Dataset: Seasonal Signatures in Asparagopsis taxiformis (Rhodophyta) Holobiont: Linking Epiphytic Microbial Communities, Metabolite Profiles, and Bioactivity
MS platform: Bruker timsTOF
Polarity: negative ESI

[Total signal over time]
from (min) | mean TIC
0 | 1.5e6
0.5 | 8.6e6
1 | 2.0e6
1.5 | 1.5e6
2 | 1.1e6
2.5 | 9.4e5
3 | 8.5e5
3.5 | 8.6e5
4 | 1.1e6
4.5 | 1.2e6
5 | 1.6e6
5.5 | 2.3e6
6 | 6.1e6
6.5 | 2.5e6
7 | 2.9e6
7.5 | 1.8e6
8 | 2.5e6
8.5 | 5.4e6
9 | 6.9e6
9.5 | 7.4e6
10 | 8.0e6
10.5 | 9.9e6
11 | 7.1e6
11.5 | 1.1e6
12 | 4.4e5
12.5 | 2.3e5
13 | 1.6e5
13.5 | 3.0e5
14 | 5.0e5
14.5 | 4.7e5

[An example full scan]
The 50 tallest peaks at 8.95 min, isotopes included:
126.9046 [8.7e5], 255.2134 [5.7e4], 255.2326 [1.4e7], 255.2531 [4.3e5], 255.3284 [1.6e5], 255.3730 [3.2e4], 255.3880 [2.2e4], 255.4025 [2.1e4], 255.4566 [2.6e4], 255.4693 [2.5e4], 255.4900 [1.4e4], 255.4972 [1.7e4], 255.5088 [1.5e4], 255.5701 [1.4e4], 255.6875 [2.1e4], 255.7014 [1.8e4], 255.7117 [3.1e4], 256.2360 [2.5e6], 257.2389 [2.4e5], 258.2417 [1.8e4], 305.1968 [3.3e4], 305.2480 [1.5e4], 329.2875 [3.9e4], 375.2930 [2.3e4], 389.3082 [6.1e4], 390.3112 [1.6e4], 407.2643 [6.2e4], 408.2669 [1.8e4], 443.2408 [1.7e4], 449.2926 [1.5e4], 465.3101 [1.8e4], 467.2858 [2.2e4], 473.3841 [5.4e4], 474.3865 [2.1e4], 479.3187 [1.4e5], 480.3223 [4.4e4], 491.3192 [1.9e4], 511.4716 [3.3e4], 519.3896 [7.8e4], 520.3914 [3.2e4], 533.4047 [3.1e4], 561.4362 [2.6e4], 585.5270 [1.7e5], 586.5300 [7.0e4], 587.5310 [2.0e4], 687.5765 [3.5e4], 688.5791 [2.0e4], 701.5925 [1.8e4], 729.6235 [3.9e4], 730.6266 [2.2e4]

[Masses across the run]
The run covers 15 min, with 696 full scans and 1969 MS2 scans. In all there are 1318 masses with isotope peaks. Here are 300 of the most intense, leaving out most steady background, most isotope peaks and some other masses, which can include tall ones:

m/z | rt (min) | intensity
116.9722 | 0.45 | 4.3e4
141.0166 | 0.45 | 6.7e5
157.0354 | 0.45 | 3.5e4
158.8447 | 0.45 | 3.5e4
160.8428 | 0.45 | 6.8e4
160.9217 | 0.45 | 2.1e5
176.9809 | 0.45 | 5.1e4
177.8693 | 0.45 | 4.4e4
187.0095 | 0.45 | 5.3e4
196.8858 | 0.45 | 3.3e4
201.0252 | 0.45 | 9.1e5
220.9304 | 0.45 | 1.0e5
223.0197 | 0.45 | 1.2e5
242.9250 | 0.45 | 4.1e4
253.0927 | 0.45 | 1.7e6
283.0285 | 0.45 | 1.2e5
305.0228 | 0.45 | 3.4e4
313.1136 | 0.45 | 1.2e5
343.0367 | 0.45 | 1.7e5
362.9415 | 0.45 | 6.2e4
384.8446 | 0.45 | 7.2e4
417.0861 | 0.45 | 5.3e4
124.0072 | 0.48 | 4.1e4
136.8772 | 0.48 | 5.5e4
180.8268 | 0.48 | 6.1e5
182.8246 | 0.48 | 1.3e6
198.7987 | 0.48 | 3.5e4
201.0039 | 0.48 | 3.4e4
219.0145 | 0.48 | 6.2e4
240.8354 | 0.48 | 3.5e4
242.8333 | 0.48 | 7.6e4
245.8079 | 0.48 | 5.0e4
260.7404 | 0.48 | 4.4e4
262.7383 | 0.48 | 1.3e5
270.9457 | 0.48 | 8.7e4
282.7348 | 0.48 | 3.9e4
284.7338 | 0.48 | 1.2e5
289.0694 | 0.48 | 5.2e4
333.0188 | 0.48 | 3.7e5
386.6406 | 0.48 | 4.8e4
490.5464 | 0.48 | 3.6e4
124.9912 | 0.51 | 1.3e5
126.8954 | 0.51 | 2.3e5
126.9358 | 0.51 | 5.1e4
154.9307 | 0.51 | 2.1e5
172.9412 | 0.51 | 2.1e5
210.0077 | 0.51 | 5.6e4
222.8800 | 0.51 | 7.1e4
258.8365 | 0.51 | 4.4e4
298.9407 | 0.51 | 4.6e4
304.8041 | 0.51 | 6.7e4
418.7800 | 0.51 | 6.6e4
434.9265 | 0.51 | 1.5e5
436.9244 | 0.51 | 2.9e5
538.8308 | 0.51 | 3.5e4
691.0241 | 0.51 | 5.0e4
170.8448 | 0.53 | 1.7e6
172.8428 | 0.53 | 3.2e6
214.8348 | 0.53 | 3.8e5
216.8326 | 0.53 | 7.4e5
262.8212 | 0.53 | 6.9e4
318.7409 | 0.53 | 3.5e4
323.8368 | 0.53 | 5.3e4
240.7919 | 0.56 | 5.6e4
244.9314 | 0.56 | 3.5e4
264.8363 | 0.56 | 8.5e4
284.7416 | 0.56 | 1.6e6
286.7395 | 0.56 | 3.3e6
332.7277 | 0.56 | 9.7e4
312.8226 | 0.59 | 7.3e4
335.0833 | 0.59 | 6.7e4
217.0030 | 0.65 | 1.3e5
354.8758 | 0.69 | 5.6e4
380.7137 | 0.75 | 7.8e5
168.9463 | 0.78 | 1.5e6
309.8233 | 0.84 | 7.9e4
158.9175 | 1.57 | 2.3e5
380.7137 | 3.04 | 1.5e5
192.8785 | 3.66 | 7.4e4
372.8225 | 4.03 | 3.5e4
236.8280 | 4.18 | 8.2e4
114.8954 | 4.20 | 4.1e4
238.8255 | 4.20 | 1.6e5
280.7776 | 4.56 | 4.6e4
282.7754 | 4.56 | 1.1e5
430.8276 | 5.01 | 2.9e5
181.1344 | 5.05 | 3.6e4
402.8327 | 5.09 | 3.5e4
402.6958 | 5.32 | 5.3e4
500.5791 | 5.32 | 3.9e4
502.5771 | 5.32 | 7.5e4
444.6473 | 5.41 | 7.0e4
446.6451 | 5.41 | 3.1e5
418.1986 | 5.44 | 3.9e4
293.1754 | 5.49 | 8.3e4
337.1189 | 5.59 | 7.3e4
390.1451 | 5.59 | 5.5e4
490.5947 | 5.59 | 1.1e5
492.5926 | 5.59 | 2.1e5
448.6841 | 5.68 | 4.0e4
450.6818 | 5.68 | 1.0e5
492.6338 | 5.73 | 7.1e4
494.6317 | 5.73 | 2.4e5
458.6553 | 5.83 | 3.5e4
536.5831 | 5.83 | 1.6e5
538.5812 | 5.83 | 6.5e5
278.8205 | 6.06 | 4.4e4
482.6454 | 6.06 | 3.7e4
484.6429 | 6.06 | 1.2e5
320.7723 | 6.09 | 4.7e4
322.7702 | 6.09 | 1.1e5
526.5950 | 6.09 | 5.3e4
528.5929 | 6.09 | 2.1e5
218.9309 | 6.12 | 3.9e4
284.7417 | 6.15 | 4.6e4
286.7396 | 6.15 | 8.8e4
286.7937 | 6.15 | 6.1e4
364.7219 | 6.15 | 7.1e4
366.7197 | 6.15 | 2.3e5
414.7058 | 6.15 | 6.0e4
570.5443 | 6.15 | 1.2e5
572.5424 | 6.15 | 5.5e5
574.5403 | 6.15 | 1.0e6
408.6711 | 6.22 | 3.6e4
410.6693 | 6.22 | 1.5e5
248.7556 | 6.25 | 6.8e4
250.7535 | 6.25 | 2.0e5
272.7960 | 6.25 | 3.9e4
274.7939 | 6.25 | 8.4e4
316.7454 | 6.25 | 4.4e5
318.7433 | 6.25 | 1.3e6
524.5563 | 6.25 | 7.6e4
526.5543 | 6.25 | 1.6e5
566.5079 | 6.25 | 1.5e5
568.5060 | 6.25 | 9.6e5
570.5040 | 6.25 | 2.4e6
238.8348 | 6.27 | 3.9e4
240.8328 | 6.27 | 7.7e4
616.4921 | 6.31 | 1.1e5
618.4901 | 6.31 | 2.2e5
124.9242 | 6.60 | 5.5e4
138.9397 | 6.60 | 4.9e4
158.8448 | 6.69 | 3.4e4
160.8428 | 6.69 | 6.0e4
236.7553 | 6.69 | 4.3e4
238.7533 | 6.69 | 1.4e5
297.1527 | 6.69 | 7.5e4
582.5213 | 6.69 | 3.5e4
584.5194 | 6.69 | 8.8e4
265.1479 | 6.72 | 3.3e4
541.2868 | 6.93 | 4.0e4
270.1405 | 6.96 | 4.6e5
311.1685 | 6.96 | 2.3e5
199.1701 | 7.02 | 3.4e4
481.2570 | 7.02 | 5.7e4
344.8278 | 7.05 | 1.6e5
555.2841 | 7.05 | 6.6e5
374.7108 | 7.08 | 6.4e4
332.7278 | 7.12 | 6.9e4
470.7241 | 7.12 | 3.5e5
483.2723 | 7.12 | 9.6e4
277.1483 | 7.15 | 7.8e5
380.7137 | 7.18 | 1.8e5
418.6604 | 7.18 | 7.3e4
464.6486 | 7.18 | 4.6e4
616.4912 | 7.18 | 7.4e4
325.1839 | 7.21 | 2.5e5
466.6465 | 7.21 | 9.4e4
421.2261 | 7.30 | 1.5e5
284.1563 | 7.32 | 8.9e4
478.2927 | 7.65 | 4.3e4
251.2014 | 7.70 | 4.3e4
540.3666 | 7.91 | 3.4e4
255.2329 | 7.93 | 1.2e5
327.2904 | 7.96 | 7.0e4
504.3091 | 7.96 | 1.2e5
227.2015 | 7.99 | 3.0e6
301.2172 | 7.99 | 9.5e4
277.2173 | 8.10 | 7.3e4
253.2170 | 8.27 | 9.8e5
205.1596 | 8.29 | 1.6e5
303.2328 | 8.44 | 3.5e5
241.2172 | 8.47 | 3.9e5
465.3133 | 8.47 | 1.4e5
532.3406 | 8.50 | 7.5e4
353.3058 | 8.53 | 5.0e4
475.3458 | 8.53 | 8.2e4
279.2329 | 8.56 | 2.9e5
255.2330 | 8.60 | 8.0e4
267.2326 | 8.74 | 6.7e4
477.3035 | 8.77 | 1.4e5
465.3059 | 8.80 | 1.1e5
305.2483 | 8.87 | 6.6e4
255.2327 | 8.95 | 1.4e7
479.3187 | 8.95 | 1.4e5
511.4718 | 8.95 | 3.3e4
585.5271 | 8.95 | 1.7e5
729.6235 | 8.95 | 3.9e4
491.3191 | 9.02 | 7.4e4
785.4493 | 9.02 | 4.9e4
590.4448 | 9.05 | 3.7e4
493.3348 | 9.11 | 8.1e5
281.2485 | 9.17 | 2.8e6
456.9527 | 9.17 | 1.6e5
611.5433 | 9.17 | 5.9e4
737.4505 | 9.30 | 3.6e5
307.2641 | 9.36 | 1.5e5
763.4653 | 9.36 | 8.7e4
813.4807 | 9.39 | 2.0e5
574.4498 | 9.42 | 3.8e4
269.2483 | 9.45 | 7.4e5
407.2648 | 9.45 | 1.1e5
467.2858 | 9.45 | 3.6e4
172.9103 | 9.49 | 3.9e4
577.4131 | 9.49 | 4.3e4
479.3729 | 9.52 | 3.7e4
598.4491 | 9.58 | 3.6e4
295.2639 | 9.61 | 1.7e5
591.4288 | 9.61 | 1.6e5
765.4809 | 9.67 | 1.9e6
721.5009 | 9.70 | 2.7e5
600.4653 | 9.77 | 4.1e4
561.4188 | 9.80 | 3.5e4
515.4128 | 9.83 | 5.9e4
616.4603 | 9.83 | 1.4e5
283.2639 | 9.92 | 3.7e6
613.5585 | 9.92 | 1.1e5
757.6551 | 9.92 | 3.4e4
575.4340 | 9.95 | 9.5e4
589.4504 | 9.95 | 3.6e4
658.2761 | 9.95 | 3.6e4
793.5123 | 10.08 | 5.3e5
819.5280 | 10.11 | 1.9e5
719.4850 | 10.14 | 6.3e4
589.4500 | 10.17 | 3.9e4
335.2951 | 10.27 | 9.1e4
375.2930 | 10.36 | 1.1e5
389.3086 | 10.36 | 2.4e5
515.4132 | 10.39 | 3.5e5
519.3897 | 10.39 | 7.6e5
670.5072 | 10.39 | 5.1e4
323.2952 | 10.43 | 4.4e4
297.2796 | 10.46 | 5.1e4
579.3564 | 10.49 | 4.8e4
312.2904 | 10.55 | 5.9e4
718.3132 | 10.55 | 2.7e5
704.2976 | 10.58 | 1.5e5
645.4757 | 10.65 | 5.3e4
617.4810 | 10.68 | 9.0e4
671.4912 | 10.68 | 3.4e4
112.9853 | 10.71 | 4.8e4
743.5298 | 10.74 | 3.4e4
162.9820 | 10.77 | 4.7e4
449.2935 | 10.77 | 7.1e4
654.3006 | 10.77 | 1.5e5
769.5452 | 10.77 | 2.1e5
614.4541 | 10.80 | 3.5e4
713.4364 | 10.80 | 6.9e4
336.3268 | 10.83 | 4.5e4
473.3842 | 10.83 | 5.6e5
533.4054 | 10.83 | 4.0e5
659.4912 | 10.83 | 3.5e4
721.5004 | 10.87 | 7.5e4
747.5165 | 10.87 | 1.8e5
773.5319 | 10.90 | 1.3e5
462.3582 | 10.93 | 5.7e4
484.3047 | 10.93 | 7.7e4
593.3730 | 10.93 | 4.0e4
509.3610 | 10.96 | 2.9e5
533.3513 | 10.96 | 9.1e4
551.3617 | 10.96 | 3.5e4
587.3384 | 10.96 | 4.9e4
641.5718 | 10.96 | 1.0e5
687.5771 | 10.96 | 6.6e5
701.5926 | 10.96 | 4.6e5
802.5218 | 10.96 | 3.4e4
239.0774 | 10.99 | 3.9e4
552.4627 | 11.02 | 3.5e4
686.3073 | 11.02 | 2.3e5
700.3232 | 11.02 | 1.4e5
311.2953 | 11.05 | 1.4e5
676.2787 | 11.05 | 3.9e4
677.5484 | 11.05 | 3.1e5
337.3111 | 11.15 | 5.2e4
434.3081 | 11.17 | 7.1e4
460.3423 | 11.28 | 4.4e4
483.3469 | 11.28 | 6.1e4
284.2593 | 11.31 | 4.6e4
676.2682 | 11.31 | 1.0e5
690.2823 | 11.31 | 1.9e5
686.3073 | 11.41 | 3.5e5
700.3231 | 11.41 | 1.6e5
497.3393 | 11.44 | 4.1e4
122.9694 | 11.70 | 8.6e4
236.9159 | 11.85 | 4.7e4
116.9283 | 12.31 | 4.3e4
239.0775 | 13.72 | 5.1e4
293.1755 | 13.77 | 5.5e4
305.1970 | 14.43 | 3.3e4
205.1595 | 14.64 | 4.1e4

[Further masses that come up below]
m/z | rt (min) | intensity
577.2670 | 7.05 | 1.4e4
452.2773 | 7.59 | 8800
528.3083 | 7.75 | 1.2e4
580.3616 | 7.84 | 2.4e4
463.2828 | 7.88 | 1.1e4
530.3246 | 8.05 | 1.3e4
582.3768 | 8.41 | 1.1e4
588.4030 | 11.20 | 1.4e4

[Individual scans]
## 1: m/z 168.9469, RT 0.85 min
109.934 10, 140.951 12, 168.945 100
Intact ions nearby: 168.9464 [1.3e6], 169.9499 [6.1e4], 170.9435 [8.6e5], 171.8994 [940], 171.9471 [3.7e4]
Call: Ion C4H3Cl2O3-, likely [M-H]- of C4H4Cl2O3; structure open.
Peak assignments: 140.951 C3H3Cl2O2- loss of CO; 168.945 C4H3Cl2O3- precursor

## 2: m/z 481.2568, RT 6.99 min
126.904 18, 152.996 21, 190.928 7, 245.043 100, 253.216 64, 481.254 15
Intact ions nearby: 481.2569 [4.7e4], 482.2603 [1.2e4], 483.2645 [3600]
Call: Fragments are those of a lysophosphatidylglycerol. Mass fits LPG 16:1, C22H43O9P, as [M-H]-.
Peak assignments: 152.996 C3H6O5P-; 245.043 C6H14O8P-; 253.216 C16H29O2-; 481.254 C22H42O9P- precursor

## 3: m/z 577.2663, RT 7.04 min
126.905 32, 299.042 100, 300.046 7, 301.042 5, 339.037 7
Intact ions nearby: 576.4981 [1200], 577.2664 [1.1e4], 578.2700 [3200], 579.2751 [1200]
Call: Tentatively the lipid SQMG 16:0 (C25H48O11S, [M+Na-2H]-). This ion alone may not settle the call.
Peak assignments: 339.037 C9H16NaO10S-

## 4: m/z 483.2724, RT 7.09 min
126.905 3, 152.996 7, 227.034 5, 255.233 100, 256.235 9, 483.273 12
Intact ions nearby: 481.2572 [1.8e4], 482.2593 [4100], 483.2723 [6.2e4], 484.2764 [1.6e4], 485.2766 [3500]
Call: lysophosphatidylglycerol; LPG 16:0; C22H45O9P; [M-H]-.
Peak assignments: 152.996 C3H6O5P-; 255.233 C16H31O2-; 483.273 C22H44O9P- precursor

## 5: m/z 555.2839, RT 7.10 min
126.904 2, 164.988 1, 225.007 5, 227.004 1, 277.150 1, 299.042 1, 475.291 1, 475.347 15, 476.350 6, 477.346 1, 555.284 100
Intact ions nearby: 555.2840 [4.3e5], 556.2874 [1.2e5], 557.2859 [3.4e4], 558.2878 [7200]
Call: Comes out with scan 3, and the two masses fit one molecule, C25H48O11S, as [M+Na-2H]- there and [M-H]- here. The ion is then C25H47O11S-.

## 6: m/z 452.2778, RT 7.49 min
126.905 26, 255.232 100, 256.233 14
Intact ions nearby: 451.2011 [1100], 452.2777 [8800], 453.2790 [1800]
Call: Tentatively the lipid LPE 16:0 (C21H44NO7P, [M-H]-).
Peak assignments: 255.232 C16H31O2-

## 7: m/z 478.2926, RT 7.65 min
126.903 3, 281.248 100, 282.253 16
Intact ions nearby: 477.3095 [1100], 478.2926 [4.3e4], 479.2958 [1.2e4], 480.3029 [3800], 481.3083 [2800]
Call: lysophosphatidylethanolamine; LPE 18:1; C23H46NO7P; [M-H]-.
Peak assignments: 281.248 C18H33O2-

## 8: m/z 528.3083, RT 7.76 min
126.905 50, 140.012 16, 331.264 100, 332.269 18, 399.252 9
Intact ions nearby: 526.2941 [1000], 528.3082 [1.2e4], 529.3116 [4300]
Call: Level 3: LPE 22:4 | C27H48NO7P | [M-H]-.
Peak assignments: 140.012 C2H7NO4P-; 331.264 C22H35O2-; 399.252 C18H40O7P-

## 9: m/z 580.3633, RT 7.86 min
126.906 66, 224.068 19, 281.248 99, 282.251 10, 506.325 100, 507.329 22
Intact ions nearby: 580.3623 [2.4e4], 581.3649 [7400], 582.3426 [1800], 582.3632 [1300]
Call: Tentatively the lipid LPC 18:1 (C26H52NO7P, [M+CH3COO]-).
Peak assignments: 281.248 C18H33O2-; 506.325 C25H49NO7P- loss of C3H6O2

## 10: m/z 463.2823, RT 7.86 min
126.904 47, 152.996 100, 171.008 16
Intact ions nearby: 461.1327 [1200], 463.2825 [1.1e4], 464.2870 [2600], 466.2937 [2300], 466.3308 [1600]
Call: Likely the lipid LPA 20:1 (C23H45O7P, [M-H]-).
Peak assignments: 152.996 C3H6O5P-

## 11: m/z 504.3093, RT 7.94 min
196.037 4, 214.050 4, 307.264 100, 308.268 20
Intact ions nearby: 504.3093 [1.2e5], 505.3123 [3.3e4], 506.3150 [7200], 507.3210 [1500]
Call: Level 3: LPE 20:2 | C25H48NO7P | [M-H]-. Double-bond position and branching are not determined.
Peak assignments: 307.264 C20H35O2-

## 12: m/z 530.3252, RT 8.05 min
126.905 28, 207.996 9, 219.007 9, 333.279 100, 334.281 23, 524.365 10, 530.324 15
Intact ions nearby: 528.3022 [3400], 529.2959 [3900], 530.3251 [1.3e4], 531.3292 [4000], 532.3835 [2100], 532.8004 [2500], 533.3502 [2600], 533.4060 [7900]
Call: Tentatively the lipid LPE 22:3 (C27H50NO7P, [M-H]-).
Peak assignments: 219.007 C7H8O6P-; 333.279 C22H37O2-; 530.324 C27H49NO7P- precursor

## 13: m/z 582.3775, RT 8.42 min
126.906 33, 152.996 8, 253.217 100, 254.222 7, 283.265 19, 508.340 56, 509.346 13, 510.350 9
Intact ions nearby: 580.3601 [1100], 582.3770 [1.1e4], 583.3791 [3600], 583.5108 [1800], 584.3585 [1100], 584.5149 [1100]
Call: Tentatively the lipid LPC 18:0 (C26H54NO7P, [M+CH3COO]-).
Peak assignments: 152.996 C3H6O5P-; 253.217 C16H29O2-; 283.265 C18H35O2-; 508.340 C25H51NO7P- loss of C3H6O2

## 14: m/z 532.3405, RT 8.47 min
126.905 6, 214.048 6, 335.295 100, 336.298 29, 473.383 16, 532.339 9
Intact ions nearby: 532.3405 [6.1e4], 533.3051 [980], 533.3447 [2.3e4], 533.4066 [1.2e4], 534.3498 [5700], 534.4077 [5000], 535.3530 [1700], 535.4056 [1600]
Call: Lipid: LPE 22:2 (C27H52NO7P, [M-H]-).
Peak assignments: 214.048 C5H13NO6P-; 335.295 C22H39O2-; 532.339 C27H51NO7P- precursor

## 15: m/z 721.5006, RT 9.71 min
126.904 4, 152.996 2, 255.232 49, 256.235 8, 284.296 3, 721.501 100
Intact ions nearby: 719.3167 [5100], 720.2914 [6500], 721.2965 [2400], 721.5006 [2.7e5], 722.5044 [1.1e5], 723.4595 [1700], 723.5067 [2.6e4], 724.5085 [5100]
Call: phosphatidylglycerol (or its isomer BMP); PG 16:0_16:0; C38H75O10P; [M-H]-.
Peak assignments: 152.996 C3H6O5P-; 255.232 C16H31O2-

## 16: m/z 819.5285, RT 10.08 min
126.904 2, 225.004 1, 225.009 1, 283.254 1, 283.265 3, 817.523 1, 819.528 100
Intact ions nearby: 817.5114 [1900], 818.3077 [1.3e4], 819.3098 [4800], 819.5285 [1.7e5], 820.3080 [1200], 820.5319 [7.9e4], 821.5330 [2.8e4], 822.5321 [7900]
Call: Fragments are those of a sulfoquinovosyldiacylglycerol. Mass fits SQDG 34:1, C43H80O12S, as [M-H]-.
Peak assignments: 225.004 C9H5O7-; 283.265 C18H35O2-

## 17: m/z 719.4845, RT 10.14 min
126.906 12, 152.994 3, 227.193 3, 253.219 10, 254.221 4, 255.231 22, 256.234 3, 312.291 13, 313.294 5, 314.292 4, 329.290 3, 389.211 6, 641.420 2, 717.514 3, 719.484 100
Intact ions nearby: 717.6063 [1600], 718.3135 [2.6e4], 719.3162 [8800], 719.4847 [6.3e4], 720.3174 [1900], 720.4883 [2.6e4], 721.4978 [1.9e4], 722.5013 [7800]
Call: [M-H]- of PG 16:0_16:1, C38H73O10P (rule-based lipid annotation).
Peak assignments: 389.211 C19H34O6P-; 641.420 C35H62O8P-; 719.484 C38H72O10P- precursor

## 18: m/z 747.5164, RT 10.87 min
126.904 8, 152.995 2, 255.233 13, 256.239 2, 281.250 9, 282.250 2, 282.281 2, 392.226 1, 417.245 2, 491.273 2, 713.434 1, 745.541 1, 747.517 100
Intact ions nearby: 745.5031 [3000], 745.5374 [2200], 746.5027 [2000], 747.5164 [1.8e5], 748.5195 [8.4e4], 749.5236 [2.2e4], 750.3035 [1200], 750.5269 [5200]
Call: phosphatidylglycerol (or its isomer BMP); PG 16:0_18:1; C40H77O10P; [M-H]-.
Peak assignments: 152.995 C3H6O5P-; 255.233 C16H31O2-; 281.250 C18H33O2-; 747.517 C40H76O10P- precursor

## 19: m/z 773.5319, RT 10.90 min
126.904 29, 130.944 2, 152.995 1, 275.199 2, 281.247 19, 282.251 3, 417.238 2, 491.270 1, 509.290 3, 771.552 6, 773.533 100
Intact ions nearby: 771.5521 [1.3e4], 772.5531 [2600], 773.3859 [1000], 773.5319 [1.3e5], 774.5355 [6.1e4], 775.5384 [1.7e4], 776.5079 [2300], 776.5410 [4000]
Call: [M-H]- of PG 18:1_18:1, C42H79O10P (rule-based lipid annotation). Chain lengths come from the fragments; sn-positions and double-bond positions are open.
Peak assignments: 152.995 C3H6O5P-; 509.290 C24H46O9P-; 773.533 C42H78O10P- precursor

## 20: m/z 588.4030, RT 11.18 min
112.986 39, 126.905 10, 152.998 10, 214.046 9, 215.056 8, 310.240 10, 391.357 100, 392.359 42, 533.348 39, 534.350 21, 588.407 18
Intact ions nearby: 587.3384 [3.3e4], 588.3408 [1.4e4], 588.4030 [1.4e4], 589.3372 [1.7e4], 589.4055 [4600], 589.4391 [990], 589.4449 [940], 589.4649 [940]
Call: Tentatively the lipid LPE 26:2 (C31H60NO7P, [M-H]-). The spectrum may be mixed.
Peak assignments: 310.240 C18H32NO3-; 391.357 C26H47O2-; 534.350 C31H51O5P-•; 588.407 C31H59NO7P- precursor

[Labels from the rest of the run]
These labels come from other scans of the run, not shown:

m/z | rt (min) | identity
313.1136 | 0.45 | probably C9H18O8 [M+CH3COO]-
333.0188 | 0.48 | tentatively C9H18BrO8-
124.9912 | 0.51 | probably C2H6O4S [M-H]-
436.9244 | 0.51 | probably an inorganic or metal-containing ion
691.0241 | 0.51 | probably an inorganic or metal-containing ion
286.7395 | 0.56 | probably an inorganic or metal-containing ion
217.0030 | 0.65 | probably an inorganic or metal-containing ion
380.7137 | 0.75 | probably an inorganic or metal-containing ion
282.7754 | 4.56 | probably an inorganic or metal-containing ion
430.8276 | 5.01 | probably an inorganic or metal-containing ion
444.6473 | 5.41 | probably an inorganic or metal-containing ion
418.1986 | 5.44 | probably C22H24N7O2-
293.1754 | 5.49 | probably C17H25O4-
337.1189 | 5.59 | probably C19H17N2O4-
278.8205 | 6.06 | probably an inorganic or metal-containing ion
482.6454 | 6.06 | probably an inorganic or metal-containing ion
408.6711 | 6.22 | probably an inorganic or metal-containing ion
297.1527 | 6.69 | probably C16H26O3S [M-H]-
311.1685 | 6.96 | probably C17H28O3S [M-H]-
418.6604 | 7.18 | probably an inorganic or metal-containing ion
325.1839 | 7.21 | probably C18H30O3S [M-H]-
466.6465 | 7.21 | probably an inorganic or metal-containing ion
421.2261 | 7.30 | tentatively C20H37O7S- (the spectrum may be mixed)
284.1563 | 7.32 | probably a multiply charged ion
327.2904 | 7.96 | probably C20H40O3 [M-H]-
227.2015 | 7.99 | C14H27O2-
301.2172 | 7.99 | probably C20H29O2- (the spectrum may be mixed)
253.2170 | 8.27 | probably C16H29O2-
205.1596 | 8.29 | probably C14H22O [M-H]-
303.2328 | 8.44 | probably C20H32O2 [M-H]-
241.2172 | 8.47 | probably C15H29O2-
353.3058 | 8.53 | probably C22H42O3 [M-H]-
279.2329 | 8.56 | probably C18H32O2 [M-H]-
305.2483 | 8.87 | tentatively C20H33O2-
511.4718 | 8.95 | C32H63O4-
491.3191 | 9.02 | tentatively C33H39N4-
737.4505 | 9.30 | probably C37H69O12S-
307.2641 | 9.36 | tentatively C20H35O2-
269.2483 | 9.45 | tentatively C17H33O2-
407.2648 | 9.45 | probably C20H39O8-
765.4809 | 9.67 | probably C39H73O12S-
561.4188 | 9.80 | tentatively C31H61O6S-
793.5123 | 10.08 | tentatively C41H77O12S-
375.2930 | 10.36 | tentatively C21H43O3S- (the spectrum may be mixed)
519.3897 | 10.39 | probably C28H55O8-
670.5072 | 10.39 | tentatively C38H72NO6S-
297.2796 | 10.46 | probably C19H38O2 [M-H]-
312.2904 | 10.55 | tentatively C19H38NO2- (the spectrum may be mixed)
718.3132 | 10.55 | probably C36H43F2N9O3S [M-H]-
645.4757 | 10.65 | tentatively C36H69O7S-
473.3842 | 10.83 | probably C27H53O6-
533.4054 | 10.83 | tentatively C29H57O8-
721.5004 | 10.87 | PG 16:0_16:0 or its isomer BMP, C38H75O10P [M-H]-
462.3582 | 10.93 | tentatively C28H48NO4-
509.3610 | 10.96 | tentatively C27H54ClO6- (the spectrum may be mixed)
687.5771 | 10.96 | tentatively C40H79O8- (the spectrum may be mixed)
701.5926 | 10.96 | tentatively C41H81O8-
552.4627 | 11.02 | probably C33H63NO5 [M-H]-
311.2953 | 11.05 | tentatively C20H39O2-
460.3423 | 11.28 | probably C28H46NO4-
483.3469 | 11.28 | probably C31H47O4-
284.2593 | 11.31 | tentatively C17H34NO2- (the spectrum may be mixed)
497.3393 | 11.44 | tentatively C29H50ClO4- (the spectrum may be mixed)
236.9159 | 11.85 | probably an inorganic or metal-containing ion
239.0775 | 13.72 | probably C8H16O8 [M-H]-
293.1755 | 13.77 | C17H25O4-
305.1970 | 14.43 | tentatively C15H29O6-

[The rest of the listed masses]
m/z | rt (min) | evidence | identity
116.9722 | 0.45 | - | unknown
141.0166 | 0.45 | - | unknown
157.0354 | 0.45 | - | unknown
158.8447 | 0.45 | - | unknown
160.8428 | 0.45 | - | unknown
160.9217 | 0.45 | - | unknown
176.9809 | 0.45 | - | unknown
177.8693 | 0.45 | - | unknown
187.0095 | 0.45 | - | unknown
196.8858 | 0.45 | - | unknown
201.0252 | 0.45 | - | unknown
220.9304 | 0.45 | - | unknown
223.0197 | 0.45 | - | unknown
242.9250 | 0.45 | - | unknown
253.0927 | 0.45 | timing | probably [M-H]- of the molecule that gives 313.1136 (C9H18O8)
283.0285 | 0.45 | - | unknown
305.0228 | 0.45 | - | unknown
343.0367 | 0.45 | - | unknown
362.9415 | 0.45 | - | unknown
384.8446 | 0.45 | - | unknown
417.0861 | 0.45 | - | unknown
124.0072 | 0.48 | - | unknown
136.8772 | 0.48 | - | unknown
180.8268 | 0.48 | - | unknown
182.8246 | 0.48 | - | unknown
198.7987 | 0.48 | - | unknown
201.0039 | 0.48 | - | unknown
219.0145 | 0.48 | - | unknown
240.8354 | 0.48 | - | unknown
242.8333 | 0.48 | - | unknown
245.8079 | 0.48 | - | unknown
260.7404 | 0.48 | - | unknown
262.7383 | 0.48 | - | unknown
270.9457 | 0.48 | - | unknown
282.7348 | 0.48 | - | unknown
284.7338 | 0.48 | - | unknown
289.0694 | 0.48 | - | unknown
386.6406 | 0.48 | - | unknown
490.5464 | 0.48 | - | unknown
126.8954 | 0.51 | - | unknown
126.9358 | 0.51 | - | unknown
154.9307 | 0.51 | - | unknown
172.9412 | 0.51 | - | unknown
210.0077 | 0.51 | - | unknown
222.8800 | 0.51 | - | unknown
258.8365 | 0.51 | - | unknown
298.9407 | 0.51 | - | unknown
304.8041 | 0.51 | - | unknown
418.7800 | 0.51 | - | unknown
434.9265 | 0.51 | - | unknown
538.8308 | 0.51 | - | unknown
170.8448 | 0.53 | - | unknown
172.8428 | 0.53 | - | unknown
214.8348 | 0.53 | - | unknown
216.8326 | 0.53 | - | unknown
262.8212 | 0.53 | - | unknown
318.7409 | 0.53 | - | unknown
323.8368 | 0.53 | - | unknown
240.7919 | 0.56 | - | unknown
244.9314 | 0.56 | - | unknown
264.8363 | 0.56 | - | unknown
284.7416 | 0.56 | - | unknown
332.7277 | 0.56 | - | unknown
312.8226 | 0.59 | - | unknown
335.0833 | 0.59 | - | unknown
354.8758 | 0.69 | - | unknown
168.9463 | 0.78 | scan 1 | probably C4H4Cl2O3 [M-H]-
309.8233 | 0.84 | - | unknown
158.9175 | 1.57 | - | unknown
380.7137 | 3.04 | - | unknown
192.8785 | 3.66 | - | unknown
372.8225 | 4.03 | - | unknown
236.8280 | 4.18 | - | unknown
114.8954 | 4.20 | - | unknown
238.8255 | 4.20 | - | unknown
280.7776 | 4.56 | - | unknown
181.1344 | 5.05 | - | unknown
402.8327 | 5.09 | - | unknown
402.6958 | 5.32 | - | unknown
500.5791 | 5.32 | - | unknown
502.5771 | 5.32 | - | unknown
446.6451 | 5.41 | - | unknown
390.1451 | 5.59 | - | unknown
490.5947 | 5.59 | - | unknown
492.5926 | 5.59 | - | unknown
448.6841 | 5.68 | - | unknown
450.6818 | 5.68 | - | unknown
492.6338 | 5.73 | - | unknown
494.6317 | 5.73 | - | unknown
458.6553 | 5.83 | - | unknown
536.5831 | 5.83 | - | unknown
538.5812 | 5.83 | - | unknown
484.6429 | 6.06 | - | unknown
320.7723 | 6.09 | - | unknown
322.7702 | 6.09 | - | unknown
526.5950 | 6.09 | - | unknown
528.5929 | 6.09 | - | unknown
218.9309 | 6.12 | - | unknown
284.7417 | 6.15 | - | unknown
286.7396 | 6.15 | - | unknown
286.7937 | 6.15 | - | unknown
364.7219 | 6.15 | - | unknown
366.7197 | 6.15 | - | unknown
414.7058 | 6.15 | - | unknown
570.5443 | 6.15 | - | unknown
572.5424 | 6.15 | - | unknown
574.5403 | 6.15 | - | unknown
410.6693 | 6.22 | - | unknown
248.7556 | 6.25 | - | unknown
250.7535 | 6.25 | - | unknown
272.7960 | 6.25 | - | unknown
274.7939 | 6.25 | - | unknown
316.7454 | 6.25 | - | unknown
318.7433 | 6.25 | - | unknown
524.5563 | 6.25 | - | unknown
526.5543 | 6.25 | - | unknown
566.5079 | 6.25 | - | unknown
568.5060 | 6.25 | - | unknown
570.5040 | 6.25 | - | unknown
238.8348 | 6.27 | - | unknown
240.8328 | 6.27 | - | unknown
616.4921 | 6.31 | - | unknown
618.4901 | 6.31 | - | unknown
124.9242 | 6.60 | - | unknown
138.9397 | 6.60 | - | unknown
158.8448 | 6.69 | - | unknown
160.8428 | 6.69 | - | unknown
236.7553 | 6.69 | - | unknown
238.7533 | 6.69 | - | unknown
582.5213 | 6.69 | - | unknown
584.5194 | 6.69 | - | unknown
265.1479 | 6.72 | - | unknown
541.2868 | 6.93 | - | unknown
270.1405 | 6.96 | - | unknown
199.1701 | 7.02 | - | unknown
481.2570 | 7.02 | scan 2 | LPG 16:1, C22H43O9P [M-H]-
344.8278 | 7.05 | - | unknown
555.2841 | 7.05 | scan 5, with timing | probably [M-H]- of the molecule that gives 577.2670 (tentatively SQMG 16:0)
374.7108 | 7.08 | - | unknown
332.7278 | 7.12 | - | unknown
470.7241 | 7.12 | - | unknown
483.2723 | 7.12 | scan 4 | LPG 16:0, C22H45O9P [M-H]-
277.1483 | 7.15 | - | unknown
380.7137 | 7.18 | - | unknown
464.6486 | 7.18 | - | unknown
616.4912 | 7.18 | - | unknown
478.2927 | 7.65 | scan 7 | LPE 18:1, C23H46NO7P [M-H]-
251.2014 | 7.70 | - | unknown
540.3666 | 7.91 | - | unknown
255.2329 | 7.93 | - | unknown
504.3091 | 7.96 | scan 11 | LPE 20:2, C25H48NO7P [M-H]-
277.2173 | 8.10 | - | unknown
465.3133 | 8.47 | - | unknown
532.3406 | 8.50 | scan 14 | LPE 22:2, C27H52NO7P [M-H]-
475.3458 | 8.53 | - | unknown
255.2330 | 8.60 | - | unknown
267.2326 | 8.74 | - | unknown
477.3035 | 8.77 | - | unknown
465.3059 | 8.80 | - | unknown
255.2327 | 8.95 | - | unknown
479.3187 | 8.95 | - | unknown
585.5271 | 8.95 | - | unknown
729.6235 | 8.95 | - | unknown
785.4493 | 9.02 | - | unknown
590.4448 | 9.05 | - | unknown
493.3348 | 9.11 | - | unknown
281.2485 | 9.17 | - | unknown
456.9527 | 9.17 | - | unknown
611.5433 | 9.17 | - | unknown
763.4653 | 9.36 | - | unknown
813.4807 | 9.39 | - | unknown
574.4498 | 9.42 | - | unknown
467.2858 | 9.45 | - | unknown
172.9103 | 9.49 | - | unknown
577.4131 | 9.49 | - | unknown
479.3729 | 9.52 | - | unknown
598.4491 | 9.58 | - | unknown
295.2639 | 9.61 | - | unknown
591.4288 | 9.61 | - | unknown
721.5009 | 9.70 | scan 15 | PG 16:0_16:0 or its isomer BMP, C38H75O10P [M-H]-
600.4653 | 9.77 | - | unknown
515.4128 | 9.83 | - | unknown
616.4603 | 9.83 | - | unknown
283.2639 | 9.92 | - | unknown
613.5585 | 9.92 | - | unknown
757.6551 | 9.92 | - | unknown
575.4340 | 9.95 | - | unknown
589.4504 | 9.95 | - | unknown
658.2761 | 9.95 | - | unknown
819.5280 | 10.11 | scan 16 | SQDG 34:1, C43H80O12S [M-H]-
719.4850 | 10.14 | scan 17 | PG 16:0_16:1 or its isomer BMP, C38H73O10P [M-H]-
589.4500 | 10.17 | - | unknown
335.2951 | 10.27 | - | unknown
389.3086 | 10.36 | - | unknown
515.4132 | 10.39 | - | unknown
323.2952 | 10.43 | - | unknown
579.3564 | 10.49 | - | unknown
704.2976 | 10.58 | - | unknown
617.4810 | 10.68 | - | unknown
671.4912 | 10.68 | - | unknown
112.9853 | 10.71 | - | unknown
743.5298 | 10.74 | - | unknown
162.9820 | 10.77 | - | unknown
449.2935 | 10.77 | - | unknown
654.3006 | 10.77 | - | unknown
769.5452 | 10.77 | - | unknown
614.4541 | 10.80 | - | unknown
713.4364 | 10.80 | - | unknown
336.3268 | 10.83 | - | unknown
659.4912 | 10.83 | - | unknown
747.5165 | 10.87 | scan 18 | PG 16:0_18:1 or its isomer BMP, C40H77O10P [M-H]-
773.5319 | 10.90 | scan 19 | PG 18:1_18:1 or its isomer BMP, C42H79O10P [M-H]-
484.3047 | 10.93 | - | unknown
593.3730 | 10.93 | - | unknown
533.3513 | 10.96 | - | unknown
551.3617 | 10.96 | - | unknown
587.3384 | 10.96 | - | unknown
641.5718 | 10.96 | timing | probably [M-H]- of the molecule that gives 687.5771 (tentatively C39H78O6)
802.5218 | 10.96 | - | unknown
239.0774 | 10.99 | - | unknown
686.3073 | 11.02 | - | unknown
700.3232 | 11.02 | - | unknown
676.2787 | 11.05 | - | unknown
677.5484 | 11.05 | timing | probably [M+Cl]- of the molecule that gives 687.5771 (tentatively C39H78O6)
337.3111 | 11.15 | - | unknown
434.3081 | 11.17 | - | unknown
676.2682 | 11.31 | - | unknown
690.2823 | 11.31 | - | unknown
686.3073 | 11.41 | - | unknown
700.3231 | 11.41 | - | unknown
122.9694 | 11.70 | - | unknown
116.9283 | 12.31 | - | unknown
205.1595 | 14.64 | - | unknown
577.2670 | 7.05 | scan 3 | tentatively SQMG 16:0, C25H48O11S [M+Na-2H]-
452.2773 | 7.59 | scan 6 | tentatively LPE 16:0, C21H44NO7P [M-H]-
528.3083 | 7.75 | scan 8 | LPE 22:4, C27H48NO7P [M-H]-
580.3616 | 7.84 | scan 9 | tentatively LPC 18:1, C26H52NO7P [M+CH3COO]-
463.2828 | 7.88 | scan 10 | likely LPA 20:1, C23H45O7P [M-H]-
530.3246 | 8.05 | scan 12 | tentatively LPE 22:3, C27H50NO7P [M-H]-
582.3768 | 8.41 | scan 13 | tentatively LPC 18:0, C26H54NO7P [M+CH3COO]-
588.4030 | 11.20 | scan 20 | tentatively LPE 26:2, C31H60NO7P [M-H]- (the spectrum may be mixed)

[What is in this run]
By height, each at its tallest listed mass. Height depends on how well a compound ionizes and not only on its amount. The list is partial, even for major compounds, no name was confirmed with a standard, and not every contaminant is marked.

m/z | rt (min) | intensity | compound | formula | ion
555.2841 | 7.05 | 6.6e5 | tentatively SQMG 16:0 | C25H48O11S | probably [M-H]-
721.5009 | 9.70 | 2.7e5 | PG 16:0_16:0 or its isomer BMP | C38H75O10P | [M-H]-
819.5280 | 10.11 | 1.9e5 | SQDG 34:1 | C43H80O12S | [M-H]-
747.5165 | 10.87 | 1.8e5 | PG 16:0_18:1 or its isomer BMP | C40H77O10P | [M-H]-
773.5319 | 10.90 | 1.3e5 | PG 18:1_18:1 or its isomer BMP | C42H79O10P | [M-H]-
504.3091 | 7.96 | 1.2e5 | LPE 20:2 | C25H48NO7P | [M-H]-
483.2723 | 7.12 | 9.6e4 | LPG 16:0 | C22H45O9P | [M-H]-
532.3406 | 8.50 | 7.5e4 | LPE 22:2 | C27H52NO7P | [M-H]-
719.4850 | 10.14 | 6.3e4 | PG 16:0_16:1 or its isomer BMP | C38H73O10P | [M-H]-
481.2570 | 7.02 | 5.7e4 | LPG 16:1 | C22H43O9P | [M-H]-
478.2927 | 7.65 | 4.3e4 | LPE 18:1 | C23H46NO7P | [M-H]-
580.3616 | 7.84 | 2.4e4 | tentatively LPC 18:1 | C26H52NO7P | [M+CH3COO]-
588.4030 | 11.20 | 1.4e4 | tentatively LPE 26:2 (the spectrum may be mixed) | C31H60NO7P | [M-H]-
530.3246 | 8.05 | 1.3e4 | tentatively LPE 22:3 | C27H50NO7P | [M-H]-
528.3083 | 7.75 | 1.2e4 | LPE 22:4 | C27H48NO7P | [M-H]-
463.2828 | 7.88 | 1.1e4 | likely LPA 20:1 | C23H45O7P | [M-H]-
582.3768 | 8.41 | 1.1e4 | tentatively LPC 18:0 | C26H54NO7P | [M+CH3COO]-
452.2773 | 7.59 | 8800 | tentatively LPE 16:0 | C21H44NO7P | [M-H]-